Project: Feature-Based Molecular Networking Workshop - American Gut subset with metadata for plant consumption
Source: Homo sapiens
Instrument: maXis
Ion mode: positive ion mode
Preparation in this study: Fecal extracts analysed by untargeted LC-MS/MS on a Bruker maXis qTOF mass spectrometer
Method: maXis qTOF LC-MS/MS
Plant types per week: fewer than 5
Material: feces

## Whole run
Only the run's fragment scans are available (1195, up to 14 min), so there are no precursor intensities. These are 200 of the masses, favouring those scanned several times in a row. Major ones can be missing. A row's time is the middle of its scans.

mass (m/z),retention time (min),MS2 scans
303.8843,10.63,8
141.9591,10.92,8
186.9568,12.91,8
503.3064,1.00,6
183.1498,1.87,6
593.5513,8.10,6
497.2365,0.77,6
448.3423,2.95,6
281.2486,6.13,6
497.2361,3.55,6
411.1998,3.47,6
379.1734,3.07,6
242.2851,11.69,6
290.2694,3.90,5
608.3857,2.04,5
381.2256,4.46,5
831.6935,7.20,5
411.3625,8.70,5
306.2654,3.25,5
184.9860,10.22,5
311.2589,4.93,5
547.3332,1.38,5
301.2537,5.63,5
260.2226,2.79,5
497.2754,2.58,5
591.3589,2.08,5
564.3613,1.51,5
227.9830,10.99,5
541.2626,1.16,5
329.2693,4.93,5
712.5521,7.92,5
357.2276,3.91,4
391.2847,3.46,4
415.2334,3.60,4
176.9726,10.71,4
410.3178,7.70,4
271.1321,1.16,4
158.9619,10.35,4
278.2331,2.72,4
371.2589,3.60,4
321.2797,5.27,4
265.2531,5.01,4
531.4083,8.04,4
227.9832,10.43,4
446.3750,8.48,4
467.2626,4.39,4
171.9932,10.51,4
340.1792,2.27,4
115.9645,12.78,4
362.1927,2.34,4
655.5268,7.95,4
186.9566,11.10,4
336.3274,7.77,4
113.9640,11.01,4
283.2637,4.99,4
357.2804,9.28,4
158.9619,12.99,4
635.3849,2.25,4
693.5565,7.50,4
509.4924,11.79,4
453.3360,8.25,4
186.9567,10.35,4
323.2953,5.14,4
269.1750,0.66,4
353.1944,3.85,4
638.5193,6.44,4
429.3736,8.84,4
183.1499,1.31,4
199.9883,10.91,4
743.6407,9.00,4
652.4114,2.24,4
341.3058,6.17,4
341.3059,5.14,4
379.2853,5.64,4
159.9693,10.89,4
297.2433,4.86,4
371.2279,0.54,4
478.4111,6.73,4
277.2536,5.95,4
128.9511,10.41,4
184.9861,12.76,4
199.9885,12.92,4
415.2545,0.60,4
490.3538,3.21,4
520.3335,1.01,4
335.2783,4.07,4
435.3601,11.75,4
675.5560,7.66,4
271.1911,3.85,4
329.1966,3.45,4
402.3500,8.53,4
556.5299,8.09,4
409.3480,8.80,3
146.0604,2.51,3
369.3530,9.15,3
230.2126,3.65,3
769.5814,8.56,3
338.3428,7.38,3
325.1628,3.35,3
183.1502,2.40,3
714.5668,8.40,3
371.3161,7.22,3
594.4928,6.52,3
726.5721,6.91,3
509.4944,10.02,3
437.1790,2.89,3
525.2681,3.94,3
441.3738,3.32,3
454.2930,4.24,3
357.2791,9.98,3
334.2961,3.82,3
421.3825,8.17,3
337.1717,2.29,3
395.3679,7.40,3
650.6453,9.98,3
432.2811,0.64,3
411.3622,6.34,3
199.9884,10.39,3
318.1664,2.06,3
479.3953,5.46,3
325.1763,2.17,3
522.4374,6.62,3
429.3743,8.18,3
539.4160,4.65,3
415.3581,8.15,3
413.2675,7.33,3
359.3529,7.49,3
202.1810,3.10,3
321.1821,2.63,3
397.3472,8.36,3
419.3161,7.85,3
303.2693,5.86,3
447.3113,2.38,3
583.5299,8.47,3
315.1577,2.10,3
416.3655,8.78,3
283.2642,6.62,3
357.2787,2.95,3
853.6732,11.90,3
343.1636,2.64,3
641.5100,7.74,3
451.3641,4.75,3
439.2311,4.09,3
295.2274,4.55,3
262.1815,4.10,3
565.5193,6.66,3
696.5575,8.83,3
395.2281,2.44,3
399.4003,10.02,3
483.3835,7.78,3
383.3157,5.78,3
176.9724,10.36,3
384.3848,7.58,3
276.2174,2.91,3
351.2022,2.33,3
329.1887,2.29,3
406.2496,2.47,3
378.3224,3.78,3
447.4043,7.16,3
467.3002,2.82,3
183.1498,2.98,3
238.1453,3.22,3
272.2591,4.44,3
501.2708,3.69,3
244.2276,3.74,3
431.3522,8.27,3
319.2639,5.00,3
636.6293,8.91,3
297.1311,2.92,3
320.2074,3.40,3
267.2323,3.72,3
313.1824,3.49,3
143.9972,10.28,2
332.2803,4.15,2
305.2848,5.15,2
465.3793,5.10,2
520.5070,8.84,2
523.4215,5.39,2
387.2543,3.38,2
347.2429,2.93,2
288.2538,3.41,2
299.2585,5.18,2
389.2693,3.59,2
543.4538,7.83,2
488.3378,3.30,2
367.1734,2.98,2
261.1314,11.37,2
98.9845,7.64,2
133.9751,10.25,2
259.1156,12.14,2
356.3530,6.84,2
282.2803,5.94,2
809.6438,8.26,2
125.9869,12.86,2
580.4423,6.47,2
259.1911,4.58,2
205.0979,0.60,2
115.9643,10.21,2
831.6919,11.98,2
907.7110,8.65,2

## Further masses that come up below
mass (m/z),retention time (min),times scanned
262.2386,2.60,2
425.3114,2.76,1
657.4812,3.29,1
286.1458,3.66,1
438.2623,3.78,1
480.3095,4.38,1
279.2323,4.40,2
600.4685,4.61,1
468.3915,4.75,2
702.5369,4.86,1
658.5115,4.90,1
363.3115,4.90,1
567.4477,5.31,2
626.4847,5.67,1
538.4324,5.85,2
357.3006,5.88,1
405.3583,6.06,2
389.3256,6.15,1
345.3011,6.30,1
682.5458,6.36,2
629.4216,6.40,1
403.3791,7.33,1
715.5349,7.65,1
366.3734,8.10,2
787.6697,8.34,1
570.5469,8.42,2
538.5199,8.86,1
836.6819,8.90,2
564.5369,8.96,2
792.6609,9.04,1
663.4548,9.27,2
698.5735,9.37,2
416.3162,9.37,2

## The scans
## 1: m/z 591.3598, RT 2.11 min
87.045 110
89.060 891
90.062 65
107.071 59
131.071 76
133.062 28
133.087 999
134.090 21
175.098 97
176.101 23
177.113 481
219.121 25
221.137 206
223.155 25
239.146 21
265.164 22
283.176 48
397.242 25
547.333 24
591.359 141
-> [M+H]+ of C26H54O14. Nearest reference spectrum HO-PEG13-OH, OCCOCCOCCOCCOCCOCCOCCOCCOCCOCCOCCOCCOCCO; the fit is partial, so an isomer is as likely.

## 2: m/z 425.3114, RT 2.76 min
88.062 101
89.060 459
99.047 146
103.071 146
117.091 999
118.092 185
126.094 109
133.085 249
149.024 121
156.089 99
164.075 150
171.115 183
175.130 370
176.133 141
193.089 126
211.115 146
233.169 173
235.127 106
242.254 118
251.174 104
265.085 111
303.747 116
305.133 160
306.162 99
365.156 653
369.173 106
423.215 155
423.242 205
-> [M+H]+ of C21H44O8; best candidate, uncertain: PPG (7), CC(O)COC(C)COC(C)COC(C)COC(C)COC(C)COC(C)CO.

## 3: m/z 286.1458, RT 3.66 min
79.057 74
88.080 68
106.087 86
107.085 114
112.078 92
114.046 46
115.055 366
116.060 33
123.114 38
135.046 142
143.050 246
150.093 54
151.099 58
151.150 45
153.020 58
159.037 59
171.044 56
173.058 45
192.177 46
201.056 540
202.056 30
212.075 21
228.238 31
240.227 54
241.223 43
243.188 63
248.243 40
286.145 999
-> Likely Piperine, O=C(C=CC=Cc1ccc2c(c1)OCO2)N1CCCCC1 (C17H19NO3, [M+H]+). Likely class: Benzodioxoles.
Chance of each structure for C17H19NO3 [M+H]+: Piperine, O=C(C=CC=Cc1ccc2c(c1)OCO2)N1CCCCC1, p=87%; not listed, p=13%

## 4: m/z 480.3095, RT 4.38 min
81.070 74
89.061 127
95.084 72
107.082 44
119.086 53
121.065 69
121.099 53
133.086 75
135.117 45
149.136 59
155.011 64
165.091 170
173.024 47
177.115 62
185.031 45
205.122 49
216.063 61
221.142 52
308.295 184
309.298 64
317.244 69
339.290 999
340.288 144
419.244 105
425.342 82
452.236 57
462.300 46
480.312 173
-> Peaks explained: 339.290 C21H39O3+, 308.295 C20H38NO+. LPE 18:1, C23H46NO7P, [M+H]+; lysophosphatidylethanolamine by its class-specific fragments.

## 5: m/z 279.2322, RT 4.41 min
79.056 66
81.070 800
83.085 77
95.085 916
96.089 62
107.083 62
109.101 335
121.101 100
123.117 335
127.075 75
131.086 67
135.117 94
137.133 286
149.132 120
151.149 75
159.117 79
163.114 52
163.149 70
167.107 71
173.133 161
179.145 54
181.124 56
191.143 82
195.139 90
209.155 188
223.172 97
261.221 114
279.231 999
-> Level 3: C18H30O2 | [M+H]+ | FA 18:3 or isomer. Belongs to fatty acid.

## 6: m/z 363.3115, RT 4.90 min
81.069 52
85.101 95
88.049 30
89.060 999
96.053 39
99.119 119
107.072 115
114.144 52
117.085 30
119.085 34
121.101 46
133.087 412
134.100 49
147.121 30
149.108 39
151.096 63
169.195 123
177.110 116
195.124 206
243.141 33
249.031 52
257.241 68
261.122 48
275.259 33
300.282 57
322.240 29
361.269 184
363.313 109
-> [M+H]+ of C20H42O5; a weak lead is 3,6,9,12-Tetraoxatetracosan-1-ol, CCCCCCCCCCCCOCCOCCOCCOCCO or something close to it. Likely class: Organooxygen compounds.
Chance of each structure for C20H42O5 [M+H]+: 3,6,9,12-Tetraoxatetracosan-1-ol, CCCCCCCCCCCCOCCOCCOCCOCCO, p=38%; not listed, p=62%

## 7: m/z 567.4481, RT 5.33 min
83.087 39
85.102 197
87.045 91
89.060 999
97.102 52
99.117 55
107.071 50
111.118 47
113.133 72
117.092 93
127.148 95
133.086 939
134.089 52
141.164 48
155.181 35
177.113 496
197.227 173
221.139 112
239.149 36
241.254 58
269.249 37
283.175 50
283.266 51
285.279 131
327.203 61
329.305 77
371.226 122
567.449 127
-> [M+H]+ of C30H62O9; a weak lead is CCCCCCCCCCCCCCOCCOCCOCCOCCOCCOCCOCCOCCO or something close to it. Likely class: Organooxygen compounds.
Chance of each structure for C30H62O9 [M+H]+: CCCCCCCCCCCCCCOCCOCCOCCOCCOCCOCCOCCOCCO, p=30%; not listed, p=70%

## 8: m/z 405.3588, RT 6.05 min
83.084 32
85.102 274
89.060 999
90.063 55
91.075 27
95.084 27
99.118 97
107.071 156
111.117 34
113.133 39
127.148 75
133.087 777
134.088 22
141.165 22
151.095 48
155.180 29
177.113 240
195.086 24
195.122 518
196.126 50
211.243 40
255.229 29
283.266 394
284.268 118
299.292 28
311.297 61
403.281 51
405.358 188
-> [M+H]+ of C23H48O5; a weak lead is 2-[2-[2-(2-pentadecoxyethoxy)ethoxy]ethoxy]ethanol, CCCCCCCCCCCCCCCOCCOCCOCCOCCO or something close to it. Likely class: Organooxygen compounds.

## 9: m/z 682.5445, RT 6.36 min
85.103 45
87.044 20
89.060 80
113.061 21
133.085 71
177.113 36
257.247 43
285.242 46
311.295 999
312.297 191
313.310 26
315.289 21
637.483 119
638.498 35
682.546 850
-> [M+NH4]+ of C36H72O10; a weak lead is CCCCCCCCCCCCCCCCCC(=O)OCCOCCOCCOCCOCCOCCOCCOCCOCC or something close to it. Likely class: Fatty Acyls.

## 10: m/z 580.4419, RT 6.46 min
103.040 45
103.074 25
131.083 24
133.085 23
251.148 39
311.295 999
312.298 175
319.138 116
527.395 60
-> Assigned ions: 527.395 C30H55O7+, 319.138 C14H23O8+, 311.295 C20H39O2+. [M+NH4]+ of C30H58O9; a weak lead is CCCCCCCCCCCCCCCCCC(=O)OCCOCCOCCOCCOCCOCC(=O)O or something close to it.

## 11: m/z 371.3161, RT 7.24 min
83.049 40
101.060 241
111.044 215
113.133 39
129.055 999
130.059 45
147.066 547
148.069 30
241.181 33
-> Putatively Di(2-ethylhexyl) adipate (C22H42O4, [M+H]+): O(CC(CC)CCCC)C(=O)CCCCC(=O)OCC(CC)CCCC. (Fatty Acyls)

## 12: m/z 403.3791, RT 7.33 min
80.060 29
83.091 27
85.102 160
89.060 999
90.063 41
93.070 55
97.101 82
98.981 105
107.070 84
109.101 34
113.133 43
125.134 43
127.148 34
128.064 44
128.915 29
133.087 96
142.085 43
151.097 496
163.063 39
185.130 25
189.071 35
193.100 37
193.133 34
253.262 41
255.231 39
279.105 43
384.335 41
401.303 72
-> [M+H]+ of C24H50O4; a weak lead is 2-[2-(2-octadecoxyethoxy)ethoxy]ethanol, CCCCCCCCCCCCCCCCCCOCCOCCOCCO or something close to it. Likely class: Organooxygen compounds.

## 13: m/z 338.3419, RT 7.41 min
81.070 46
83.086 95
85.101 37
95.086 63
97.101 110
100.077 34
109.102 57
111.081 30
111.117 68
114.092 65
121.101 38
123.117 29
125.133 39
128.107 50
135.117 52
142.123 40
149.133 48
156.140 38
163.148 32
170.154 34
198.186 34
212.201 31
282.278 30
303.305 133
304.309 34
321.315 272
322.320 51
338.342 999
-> Assigned ions: 321.315 C22H41O+, 303.305 C22H39+, 97.101 C7H13+. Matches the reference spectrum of FA 22:1 amide: C22H43NO, ion [M+H]+. Double-bond position and branching are not determined. Class: fatty acid amide.

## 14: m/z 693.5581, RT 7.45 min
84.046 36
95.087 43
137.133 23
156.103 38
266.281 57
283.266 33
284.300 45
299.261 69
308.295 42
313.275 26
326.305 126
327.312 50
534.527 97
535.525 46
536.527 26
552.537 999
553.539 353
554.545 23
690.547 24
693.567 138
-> Assigned ions: 552.537 C35H70NO3+, 534.527 C35H68NO2+, 326.305 C20H40NO2+, 308.295 C20H38NO+. Probably PE-Cer 35:0;O3, C37H77N2O7P, as [M+H]+.

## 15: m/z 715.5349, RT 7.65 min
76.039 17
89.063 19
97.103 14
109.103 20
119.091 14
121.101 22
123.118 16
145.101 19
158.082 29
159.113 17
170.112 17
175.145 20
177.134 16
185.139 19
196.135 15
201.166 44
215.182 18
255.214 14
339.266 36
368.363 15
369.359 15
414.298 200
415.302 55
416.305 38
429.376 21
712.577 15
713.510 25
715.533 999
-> [M+Na]+ of C38H76O10; a weak lead is CCCCCCCCCCCCCCCCCCCCCC(=O)OCCOCCOCCOCCOCCOCCOCCOCCO or something close to it. This ion alone may not settle the call.

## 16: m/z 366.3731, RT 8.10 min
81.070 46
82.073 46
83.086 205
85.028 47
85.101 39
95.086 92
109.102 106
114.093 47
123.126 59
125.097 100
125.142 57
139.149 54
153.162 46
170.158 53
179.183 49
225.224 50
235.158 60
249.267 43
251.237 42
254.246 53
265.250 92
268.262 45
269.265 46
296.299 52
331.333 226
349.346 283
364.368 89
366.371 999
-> Assigned ions: 349.346 C24H45O+, 83.086 C6H11+. Probably FA 24:1 amide, C24H47NO, as [M+H]+.

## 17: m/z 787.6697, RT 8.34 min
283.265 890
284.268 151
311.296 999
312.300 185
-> [M+H]+ of C46H90O9; a weak lead is CCCCCCCCCCCCCCCCCC(=O)OCCOCCOCCOCCOCCOCCOC(=O)CCCCCCCCCCCCCCC or something close to it.

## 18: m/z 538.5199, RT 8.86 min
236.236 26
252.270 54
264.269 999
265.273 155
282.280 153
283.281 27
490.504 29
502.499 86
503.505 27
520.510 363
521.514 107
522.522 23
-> Assigned product ions: 520.510 C34H66NO2+, 502.499 C34H64NO+, 282.280 C18H36NO+, 264.269 C18H34N+, 252.270 C17H34N+. The fragments point to ceramide: Cer 18:1;O2/16:0, C34H67NO3, [M+H]+. Double-bond positions are not determined.

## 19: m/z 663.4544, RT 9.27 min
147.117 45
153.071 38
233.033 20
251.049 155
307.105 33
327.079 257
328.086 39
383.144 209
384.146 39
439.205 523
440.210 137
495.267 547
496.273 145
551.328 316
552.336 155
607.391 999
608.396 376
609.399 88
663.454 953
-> Peaks explained: 607.391 C38H56O4P+, 495.267 C30H40O4P+. Tris(2,4-di-tert-butylphenyl)phosphate, C42H63O4P, [M+H]+, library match (level 2). SMILES CC(C)(C)c1ccc(OP(=O)(Oc2ccc(C(C)(C)C)cc2C(C)(C)C)Oc2ccc(C(C)(C)C)cc2C(C)(C)C)c(C(C)(C)C)c1 Stereochemistry is not determined. Class: Organic acids and derivatives > Organic phosphoric acids and derivatives.

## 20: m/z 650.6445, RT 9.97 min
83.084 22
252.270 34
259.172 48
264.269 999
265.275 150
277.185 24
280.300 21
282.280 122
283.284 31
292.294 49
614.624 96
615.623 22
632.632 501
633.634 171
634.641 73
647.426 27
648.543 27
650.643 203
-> Cer 18:1;O2/24:0, C42H83NO3, [M+H]+; ceramide by its class-specific fragments. Double-bond positions are not determined.

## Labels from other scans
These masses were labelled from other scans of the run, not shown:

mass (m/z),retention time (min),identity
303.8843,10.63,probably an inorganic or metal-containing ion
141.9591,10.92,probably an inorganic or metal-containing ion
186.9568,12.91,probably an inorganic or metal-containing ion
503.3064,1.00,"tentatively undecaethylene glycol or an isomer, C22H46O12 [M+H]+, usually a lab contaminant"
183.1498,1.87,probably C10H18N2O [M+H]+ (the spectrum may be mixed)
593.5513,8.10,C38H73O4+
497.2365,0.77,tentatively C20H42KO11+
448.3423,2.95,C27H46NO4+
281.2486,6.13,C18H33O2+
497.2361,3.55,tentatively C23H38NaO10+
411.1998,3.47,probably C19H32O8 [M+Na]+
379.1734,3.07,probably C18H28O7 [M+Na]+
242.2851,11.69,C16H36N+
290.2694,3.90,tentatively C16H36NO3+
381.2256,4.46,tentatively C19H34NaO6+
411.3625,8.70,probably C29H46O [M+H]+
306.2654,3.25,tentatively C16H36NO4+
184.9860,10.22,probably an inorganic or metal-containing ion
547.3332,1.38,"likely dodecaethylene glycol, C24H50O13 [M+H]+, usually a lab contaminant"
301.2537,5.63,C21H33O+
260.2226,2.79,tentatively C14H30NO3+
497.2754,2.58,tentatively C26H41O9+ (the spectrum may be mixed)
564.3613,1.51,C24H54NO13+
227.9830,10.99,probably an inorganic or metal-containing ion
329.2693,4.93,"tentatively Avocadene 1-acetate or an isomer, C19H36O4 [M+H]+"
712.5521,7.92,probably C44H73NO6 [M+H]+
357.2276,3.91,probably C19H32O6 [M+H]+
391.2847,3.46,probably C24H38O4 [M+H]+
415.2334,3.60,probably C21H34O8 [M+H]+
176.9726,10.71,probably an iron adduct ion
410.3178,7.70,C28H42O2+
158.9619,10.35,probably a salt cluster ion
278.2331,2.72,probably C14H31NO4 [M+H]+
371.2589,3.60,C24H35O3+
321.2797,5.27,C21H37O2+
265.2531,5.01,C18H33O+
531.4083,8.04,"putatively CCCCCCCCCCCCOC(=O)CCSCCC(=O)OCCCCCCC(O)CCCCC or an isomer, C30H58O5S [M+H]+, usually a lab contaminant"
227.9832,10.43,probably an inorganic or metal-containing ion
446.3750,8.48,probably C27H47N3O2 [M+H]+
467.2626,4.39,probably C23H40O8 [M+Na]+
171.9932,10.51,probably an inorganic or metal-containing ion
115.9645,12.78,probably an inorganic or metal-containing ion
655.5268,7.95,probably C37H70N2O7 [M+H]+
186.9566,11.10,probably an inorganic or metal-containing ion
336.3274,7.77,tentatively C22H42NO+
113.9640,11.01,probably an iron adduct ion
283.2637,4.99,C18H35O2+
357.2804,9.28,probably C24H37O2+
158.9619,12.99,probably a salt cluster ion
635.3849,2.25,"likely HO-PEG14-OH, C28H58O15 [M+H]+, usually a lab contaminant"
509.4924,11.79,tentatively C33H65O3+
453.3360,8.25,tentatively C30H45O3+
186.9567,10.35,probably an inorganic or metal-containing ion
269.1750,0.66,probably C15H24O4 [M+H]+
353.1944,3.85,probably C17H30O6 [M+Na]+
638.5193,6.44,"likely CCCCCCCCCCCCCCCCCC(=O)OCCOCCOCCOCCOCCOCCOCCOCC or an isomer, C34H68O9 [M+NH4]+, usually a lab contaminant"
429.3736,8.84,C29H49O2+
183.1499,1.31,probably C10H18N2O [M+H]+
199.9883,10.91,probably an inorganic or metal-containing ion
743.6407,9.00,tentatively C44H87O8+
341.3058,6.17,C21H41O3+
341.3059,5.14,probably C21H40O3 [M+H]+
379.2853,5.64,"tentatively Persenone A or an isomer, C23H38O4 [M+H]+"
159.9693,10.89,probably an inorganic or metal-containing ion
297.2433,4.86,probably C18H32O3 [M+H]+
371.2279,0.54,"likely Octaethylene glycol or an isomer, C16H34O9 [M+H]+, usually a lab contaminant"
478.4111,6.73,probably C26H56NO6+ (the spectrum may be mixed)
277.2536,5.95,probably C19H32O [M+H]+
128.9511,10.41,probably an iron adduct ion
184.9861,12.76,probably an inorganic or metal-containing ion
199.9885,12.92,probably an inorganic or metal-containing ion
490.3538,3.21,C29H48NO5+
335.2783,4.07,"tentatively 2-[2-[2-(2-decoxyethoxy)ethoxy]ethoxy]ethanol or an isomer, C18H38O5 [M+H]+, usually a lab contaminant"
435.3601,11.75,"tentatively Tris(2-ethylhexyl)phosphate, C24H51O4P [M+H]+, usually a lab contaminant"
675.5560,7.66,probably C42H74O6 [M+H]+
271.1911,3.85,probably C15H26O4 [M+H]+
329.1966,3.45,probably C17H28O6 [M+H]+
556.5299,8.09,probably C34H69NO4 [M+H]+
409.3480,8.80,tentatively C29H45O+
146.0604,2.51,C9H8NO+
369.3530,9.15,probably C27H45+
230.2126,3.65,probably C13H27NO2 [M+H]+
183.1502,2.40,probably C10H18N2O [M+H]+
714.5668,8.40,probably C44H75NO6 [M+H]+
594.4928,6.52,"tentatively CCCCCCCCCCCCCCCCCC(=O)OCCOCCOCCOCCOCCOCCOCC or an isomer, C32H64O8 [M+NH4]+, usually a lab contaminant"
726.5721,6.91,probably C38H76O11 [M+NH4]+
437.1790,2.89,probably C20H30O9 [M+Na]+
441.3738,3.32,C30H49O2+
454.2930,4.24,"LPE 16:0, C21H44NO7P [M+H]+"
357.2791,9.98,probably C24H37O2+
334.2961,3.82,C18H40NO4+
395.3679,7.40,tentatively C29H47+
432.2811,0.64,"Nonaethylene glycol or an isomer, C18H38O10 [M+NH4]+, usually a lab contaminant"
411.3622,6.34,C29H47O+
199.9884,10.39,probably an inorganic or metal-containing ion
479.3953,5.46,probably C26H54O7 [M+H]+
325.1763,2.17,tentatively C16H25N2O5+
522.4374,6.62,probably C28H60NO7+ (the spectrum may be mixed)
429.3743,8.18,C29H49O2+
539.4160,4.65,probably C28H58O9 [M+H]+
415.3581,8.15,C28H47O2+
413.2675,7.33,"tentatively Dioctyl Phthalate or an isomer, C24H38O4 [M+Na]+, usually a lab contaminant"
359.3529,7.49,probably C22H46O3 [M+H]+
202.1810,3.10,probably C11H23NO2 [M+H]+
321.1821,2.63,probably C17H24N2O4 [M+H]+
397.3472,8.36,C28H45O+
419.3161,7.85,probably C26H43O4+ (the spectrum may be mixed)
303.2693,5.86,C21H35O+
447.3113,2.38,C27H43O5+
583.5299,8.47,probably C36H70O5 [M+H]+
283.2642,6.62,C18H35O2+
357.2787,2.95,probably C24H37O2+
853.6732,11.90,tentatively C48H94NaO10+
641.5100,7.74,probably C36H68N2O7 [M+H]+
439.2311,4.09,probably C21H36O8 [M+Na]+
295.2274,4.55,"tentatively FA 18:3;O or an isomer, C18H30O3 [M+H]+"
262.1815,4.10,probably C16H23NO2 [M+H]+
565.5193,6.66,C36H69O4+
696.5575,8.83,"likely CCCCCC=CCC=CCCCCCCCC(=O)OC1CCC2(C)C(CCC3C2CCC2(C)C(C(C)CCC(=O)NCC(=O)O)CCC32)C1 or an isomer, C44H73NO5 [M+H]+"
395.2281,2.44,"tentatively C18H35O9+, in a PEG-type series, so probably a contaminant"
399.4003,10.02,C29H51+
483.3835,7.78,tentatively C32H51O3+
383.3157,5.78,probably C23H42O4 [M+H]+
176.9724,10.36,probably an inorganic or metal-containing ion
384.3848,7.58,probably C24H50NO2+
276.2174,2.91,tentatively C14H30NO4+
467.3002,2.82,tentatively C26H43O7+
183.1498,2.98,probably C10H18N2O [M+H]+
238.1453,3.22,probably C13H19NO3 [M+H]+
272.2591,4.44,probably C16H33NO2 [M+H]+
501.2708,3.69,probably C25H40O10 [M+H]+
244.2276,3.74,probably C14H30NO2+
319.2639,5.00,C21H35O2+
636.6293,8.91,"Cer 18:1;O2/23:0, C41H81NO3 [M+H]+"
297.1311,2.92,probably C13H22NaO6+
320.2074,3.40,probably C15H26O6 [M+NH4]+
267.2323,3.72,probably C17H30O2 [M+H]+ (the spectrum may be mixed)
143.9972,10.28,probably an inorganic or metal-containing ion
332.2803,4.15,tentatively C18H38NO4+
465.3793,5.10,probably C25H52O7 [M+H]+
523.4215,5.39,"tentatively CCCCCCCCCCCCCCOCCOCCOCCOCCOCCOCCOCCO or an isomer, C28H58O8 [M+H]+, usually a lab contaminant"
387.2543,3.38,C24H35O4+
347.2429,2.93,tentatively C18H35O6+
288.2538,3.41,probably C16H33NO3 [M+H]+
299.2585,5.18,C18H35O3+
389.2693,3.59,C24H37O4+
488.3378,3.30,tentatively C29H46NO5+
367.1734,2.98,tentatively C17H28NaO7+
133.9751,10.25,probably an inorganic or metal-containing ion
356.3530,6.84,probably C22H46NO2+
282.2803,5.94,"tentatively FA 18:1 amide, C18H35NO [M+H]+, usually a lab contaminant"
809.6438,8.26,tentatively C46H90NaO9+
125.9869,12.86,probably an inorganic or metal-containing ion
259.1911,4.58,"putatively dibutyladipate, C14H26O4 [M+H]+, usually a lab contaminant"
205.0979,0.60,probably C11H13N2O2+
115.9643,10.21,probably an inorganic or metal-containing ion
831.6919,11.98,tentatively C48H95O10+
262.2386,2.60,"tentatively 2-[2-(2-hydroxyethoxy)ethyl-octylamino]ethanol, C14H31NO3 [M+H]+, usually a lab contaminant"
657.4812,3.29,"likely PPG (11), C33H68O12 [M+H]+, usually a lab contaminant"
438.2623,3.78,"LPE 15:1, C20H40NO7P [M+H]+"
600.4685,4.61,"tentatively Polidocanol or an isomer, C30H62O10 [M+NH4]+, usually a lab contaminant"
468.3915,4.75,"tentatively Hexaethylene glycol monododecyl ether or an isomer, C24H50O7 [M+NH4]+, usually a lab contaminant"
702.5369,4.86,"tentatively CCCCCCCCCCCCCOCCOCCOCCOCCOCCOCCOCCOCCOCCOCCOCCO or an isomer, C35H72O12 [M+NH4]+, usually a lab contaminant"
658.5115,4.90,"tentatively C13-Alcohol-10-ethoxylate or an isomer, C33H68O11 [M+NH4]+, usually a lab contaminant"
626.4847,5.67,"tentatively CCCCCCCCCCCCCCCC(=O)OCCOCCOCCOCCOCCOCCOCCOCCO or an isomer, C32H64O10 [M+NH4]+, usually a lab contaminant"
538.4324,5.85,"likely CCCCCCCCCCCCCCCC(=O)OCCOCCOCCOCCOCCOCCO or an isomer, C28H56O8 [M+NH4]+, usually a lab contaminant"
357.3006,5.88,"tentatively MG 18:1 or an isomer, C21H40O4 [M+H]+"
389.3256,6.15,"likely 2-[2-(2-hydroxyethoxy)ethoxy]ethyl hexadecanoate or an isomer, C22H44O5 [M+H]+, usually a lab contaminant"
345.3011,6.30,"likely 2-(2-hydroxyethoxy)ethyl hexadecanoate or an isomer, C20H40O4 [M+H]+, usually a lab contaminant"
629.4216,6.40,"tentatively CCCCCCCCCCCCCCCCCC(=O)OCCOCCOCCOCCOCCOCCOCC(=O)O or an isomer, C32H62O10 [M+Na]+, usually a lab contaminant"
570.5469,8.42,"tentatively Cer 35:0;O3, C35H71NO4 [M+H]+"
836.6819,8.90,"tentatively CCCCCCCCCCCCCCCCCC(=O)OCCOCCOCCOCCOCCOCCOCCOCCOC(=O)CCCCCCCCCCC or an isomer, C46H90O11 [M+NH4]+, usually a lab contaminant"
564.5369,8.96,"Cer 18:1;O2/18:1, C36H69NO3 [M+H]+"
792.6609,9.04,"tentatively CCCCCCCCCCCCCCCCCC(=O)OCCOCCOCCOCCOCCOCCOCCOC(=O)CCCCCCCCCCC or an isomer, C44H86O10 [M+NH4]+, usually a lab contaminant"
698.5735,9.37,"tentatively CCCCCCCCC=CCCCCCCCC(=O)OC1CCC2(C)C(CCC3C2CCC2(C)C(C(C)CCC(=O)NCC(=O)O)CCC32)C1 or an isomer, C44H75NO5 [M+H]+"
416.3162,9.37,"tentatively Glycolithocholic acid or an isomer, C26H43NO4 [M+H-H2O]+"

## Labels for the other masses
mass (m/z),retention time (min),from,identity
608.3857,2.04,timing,"probably [M+NH4]+ of the molecule that gives 591.3589 (tentatively HO-PEG13-OH or an isomer), usually a lab contaminant"
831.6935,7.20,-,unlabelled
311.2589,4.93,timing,probably [M+H-H2O]+ of the molecule that gives 329.2693 (tentatively Avocadene 1-acetate or an isomer)
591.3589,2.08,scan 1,"tentatively HO-PEG13-OH or an isomer, C26H54O14 [M+H]+, usually a lab contaminant"
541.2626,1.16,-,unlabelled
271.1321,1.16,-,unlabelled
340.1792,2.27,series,"probably an ethoxylated polymer, in a series with steps of C2H4O"
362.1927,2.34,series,"probably an ethoxylated polymer, in a series with steps of C2H4O"
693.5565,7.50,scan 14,"likely PE-Cer 35:0;O3, C37H77N2O7P [M+H]+"
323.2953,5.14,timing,probably [M+H-H2O]+ of the molecule that gives 341.3059 (C21H40O3)
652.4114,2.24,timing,"probably [M+NH4]+ of the molecule that gives 635.3849 (likely HO-PEG14-OH), usually a lab contaminant"
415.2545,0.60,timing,"probably [M+H]+ of the molecule that gives 432.2811 (Nonaethylene glycol or an isomer), usually a lab contaminant"
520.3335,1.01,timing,"probably [M+NH4]+ of the molecule that gives 503.3064 (tentatively undecaethylene glycol or an isomer), usually a lab contaminant"
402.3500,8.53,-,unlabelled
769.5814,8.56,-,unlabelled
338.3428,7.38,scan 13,"putatively FA 22:1 amide, C22H43NO [M+H]+, usually a lab contaminant"
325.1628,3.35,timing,probably [M+Na]+ of the molecule that gives 320.2074 (C15H26O6)
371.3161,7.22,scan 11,"putatively Di(2-ethylhexyl) adipate, C22H42O4 [M+H]+, usually a lab contaminant"
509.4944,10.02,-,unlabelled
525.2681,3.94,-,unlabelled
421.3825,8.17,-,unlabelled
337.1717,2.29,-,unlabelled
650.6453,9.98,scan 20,"Cer 18:1;O2/24:0, C42H83NO3 [M+H]+"
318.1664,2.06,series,"probably an ethoxylated polymer, in a series with steps of C2H4O"
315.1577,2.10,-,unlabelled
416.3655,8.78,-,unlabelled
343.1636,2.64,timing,probably [M+Na]+ of the molecule that gives 321.1821 (C17H24N2O4)
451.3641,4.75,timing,"probably [M+H]+ of the molecule that gives 468.3915 (tentatively Hexaethylene glycol monododecyl ether or an isomer), usually a lab contaminant"
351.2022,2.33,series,"probably an ethoxylated polymer, in a series with steps of C2H4O"
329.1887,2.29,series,"probably an ethoxylated polymer, in a series with steps of C2H4O"
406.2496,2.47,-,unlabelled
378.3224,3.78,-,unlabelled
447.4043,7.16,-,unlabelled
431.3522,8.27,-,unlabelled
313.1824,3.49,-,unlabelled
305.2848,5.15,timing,probably [M+H-2H2O]+ of the molecule that gives 341.3059 (C21H40O3)
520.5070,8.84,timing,probably [M+H-H2O]+ of the molecule that gives 538.5199 (Cer 18:1;O2/16:0)
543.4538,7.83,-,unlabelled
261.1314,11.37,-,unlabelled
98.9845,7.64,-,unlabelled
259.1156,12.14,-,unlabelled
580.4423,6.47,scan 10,"tentatively CCCCCCCCCCCCCCCCCC(=O)OCCOCCOCCOCCOCCOCC(=O)O or an isomer, C30H58O9 [M+NH4]+, usually a lab contaminant"
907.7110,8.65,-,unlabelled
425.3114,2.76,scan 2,"tentatively PPG (7), C21H44O8 [M+H]+, usually a lab contaminant"
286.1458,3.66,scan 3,"likely Piperine, C17H19NO3 [M+H]+"
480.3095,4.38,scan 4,"LPE 18:1, C23H46NO7P [M+H]+"
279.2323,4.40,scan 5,"tentatively FA 18:3 or an isomer, C18H30O2 [M+H]+"
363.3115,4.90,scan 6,"tentatively 3,6,9,12-Tetraoxatetracosan-1-ol or an isomer, C20H42O5 [M+H]+, usually a lab contaminant"
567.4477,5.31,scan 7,"tentatively CCCCCCCCCCCCCCOCCOCCOCCOCCOCCOCCOCCOCCO or an isomer, C30H62O9 [M+H]+, usually a lab contaminant"
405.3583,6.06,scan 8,"tentatively 2-[2-[2-(2-pentadecoxyethoxy)ethoxy]ethoxy]ethanol or an isomer, C23H48O5 [M+H]+, usually a lab contaminant"
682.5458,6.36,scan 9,"tentatively CCCCCCCCCCCCCCCCCC(=O)OCCOCCOCCOCCOCCOCCOCCOCCOCC or an isomer, C36H72O10 [M+NH4]+, usually a lab contaminant"
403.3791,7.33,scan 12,"tentatively 2-[2-(2-octadecoxyethoxy)ethoxy]ethanol or an isomer, C24H50O4 [M+H]+, usually a lab contaminant"
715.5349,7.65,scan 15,"tentatively CCCCCCCCCCCCCCCCCCCCCC(=O)OCCOCCOCCOCCOCCOCCOCCOCCO or an isomer, C38H76O10 [M+Na]+, usually a lab contaminant"
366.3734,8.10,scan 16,"likely FA 24:1 amide, C24H47NO [M+H]+, usually a lab contaminant"
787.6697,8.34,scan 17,"tentatively CCCCCCCCCCCCCCCCCC(=O)OCCOCCOCCOCCOCCOCCOC(=O)CCCCCCCCCCCCCCC or an isomer, C46H90O9 [M+H]+, usually a lab contaminant"
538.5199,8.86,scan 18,"Cer 18:1;O2/16:0, C34H67NO3 [M+H]+"
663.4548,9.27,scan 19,"putatively Tris(2,4-di-tert-butylphenyl)phosphate, C42H63O4P [M+H]+, usually a lab contaminant"

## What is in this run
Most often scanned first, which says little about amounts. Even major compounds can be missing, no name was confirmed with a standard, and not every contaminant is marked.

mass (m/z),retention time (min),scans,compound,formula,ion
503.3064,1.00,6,"tentatively undecaethylene glycol or an isomer, usually a lab contaminant",C22H46O12,[M+H]+
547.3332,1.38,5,"likely dodecaethylene glycol, usually a lab contaminant",C24H50O13,[M+H]+
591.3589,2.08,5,"tentatively HO-PEG13-OH or an isomer, usually a lab contaminant",C26H54O14,[M+H]+
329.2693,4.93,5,tentatively Avocadene 1-acetate or an isomer,C19H36O4,[M+H]+
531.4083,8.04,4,"putatively CCCCCCCCCCCCOC(=O)CCSCCC(=O)OCCCCCCC(O)CCCCC or an isomer, usually a lab contaminant",C30H58O5S,[M+H]+
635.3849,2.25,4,"likely HO-PEG14-OH, usually a lab contaminant",C28H58O15,[M+H]+
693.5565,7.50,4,likely PE-Cer 35:0;O3,C37H77N2O7P,[M+H]+
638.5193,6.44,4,"likely CCCCCCCCCCCCCCCCCC(=O)OCCOCCOCCOCCOCCOCCOCCOCC or an isomer, usually a lab contaminant",C34H68O9,[M+NH4]+
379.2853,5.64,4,tentatively Persenone A or an isomer,C23H38O4,[M+H]+
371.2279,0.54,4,"likely Octaethylene glycol or an isomer, usually a lab contaminant",C16H34O9,[M+H]+
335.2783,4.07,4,"tentatively 2-[2-[2-(2-decoxyethoxy)ethoxy]ethoxy]ethanol or an isomer, usually a lab contaminant",C18H38O5,[M+H]+
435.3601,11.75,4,"tentatively Tris(2-ethylhexyl)phosphate, usually a lab contaminant",C24H51O4P,[M+H]+
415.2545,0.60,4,"Nonaethylene glycol or an isomer, usually a lab contaminant",C18H38O10,probably [M+H]+
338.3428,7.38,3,"putatively FA 22:1 amide, usually a lab contaminant",C22H43NO,[M+H]+
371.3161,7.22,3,"putatively Di(2-ethylhexyl) adipate, usually a lab contaminant",C22H42O4,[M+H]+
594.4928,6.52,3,"tentatively CCCCCCCCCCCCCCCCCC(=O)OCCOCCOCCOCCOCCOCCOCC or an isomer, usually a lab contaminant",C32H64O8,[M+NH4]+
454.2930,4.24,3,LPE 16:0,C21H44NO7P,[M+H]+
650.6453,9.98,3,Cer 18:1;O2/24:0,C42H83NO3,[M+H]+
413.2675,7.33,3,"tentatively Dioctyl Phthalate or an isomer, usually a lab contaminant",C24H38O4,[M+Na]+
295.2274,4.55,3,tentatively FA 18:3;O or an isomer,C18H30O3,[M+H]+
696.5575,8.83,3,likely CCCCCC=CCC=CCCCCCCCC(=O)OC1CCC2(C)C(CCC3C2CCC2(C)C(C(C)CCC(=O)NCC(=O)O)CCC32)C1 or an isomer,C44H73NO5,[M+H]+
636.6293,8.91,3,Cer 18:1;O2/23:0,C41H81NO3,[M+H]+
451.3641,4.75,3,"tentatively Hexaethylene glycol monododecyl ether or an isomer, usually a lab contaminant",C24H50O7,probably [M+H]+
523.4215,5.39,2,"tentatively CCCCCCCCCCCCCCOCCOCCOCCOCCOCCOCCOCCO or an isomer, usually a lab contaminant",C28H58O8,[M+H]+
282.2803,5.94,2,"tentatively FA 18:1 amide, usually a lab contaminant",C18H35NO,[M+H]+
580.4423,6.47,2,"tentatively CCCCCCCCCCCCCCCCCC(=O)OCCOCCOCCOCCOCCOCC(=O)O or an isomer, usually a lab contaminant",C30H58O9,[M+NH4]+
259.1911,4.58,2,"putatively dibutyladipate, usually a lab contaminant",C14H26O4,[M+H]+
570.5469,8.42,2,tentatively Cer 35:0;O3,C35H71NO4,[M+H]+
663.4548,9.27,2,"putatively Tris(2,4-di-tert-butylphenyl)phosphate, usually a lab contaminant",C42H63O4P,[M+H]+
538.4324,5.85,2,"likely CCCCCCCCCCCCCCCC(=O)OCCOCCOCCOCCOCCOCCO or an isomer, usually a lab contaminant",C28H56O8,[M+NH4]+
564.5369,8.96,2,Cer 18:1;O2/18:1,C36H69NO3,[M+H]+
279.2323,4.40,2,tentatively FA 18:3 or an isomer,C18H30O2,[M+H]+
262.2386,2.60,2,"tentatively 2-[2-(2-hydroxyethoxy)ethyl-octylamino]ethanol, usually a lab contaminant",C14H31NO3,[M+H]+
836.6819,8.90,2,"tentatively CCCCCCCCCCCCCCCCCC(=O)OCCOCCOCCOCCOCCOCCOCCOCCOC(=O)CCCCCCCCCCC or an isomer, usually a lab contaminant",C46H90O11,[M+NH4]+
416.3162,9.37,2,tentatively Glycolithocholic acid or an isomer,C26H43NO4,[M+H-H2O]+
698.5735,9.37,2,tentatively CCCCCCCCC=CCCCCCCCC(=O)OC1CCC2(C)C(CCC3C2CCC2(C)C(C(C)CCC(=O)NCC(=O)O)CCC32)C1 or an isomer,C44H75NO5,[M+H]+
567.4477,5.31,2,"tentatively CCCCCCCCCCCCCCOCCOCCOCCOCCOCCOCCOCCOCCO or an isomer, usually a lab contaminant",C30H62O9,[M+H]+
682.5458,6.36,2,"tentatively CCCCCCCCCCCCCCCCCC(=O)OCCOCCOCCOCCOCCOCCOCCOCCOCC or an isomer, usually a lab contaminant",C36H72O10,[M+NH4]+
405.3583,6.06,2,"tentatively 2-[2-[2-(2-pentadecoxyethoxy)ethoxy]ethoxy]ethanol or an isomer, usually a lab contaminant",C23H48O5,[M+H]+
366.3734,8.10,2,"likely FA 24:1 amide, usually a lab contaminant",C24H47NO,[M+H]+
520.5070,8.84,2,Cer 18:1;O2/16:0,C34H67NO3,probably [M+H-H2O]+
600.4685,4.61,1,"tentatively Polidocanol or an isomer, usually a lab contaminant",C30H62O10,[M+NH4]+
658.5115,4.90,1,"tentatively C13-Alcohol-10-ethoxylate or an isomer, usually a lab contaminant",C33H68O11,[M+NH4]+
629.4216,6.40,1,"tentatively CCCCCCCCCCCCCCCCCC(=O)OCCOCCOCCOCCOCCOCCOCC(=O)O or an isomer, usually a lab contaminant",C32H62O10,[M+Na]+
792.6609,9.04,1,"tentatively CCCCCCCCCCCCCCCCCC(=O)OCCOCCOCCOCCOCCOCCOCCOC(=O)CCCCCCCCCCC or an isomer, usually a lab contaminant",C44H86O10,[M+NH4]+
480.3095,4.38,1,LPE 18:1,C23H46NO7P,[M+H]+
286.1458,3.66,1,likely Piperine,C17H19NO3,[M+H]+
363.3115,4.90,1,"tentatively 3,6,9,12-Tetraoxatetracosan-1-ol or an isomer, usually a lab contaminant",C20H42O5,[M+H]+
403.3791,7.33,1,"tentatively 2-[2-(2-octadecoxyethoxy)ethoxy]ethanol or an isomer, usually a lab contaminant",C24H50O4,[M+H]+
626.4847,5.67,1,"tentatively CCCCCCCCCCCCCCCC(=O)OCCOCCOCCOCCOCCOCCOCCOCCO or an isomer, usually a lab contaminant",C32H64O10,[M+NH4]+
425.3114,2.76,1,"tentatively PPG (7), usually a lab contaminant",C21H44O8,[M+H]+
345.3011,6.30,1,"likely 2-(2-hydroxyethoxy)ethyl hexadecanoate or an isomer, usually a lab contaminant",C20H40O4,[M+H]+
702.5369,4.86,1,"tentatively CCCCCCCCCCCCCOCCOCCOCCOCCOCCOCCOCCOCCOCCOCCOCCO or an isomer, usually a lab contaminant",C35H72O12,[M+NH4]+
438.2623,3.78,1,LPE 15:1,C20H40NO7P,[M+H]+
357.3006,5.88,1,tentatively MG 18:1 or an isomer,C21H40O4,[M+H]+
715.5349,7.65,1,"tentatively CCCCCCCCCCCCCCCCCCCCCC(=O)OCCOCCOCCOCCOCCOCCOCCOCCO or an isomer, usually a lab contaminant",C38H76O10,[M+Na]+
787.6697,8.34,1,"tentatively CCCCCCCCCCCCCCCCCC(=O)OCCOCCOCCOCCOCCOCCOC(=O)CCCCCCCCCCCCCCC or an isomer, usually a lab contaminant",C46H90O9,[M+H]+
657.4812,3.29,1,"likely PPG (11), usually a lab contaminant",C33H68O12,[M+H]+
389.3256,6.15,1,"likely 2-[2-(2-hydroxyethoxy)ethoxy]ethyl hexadecanoate or an isomer, usually a lab contaminant",C22H44O5,[M+H]+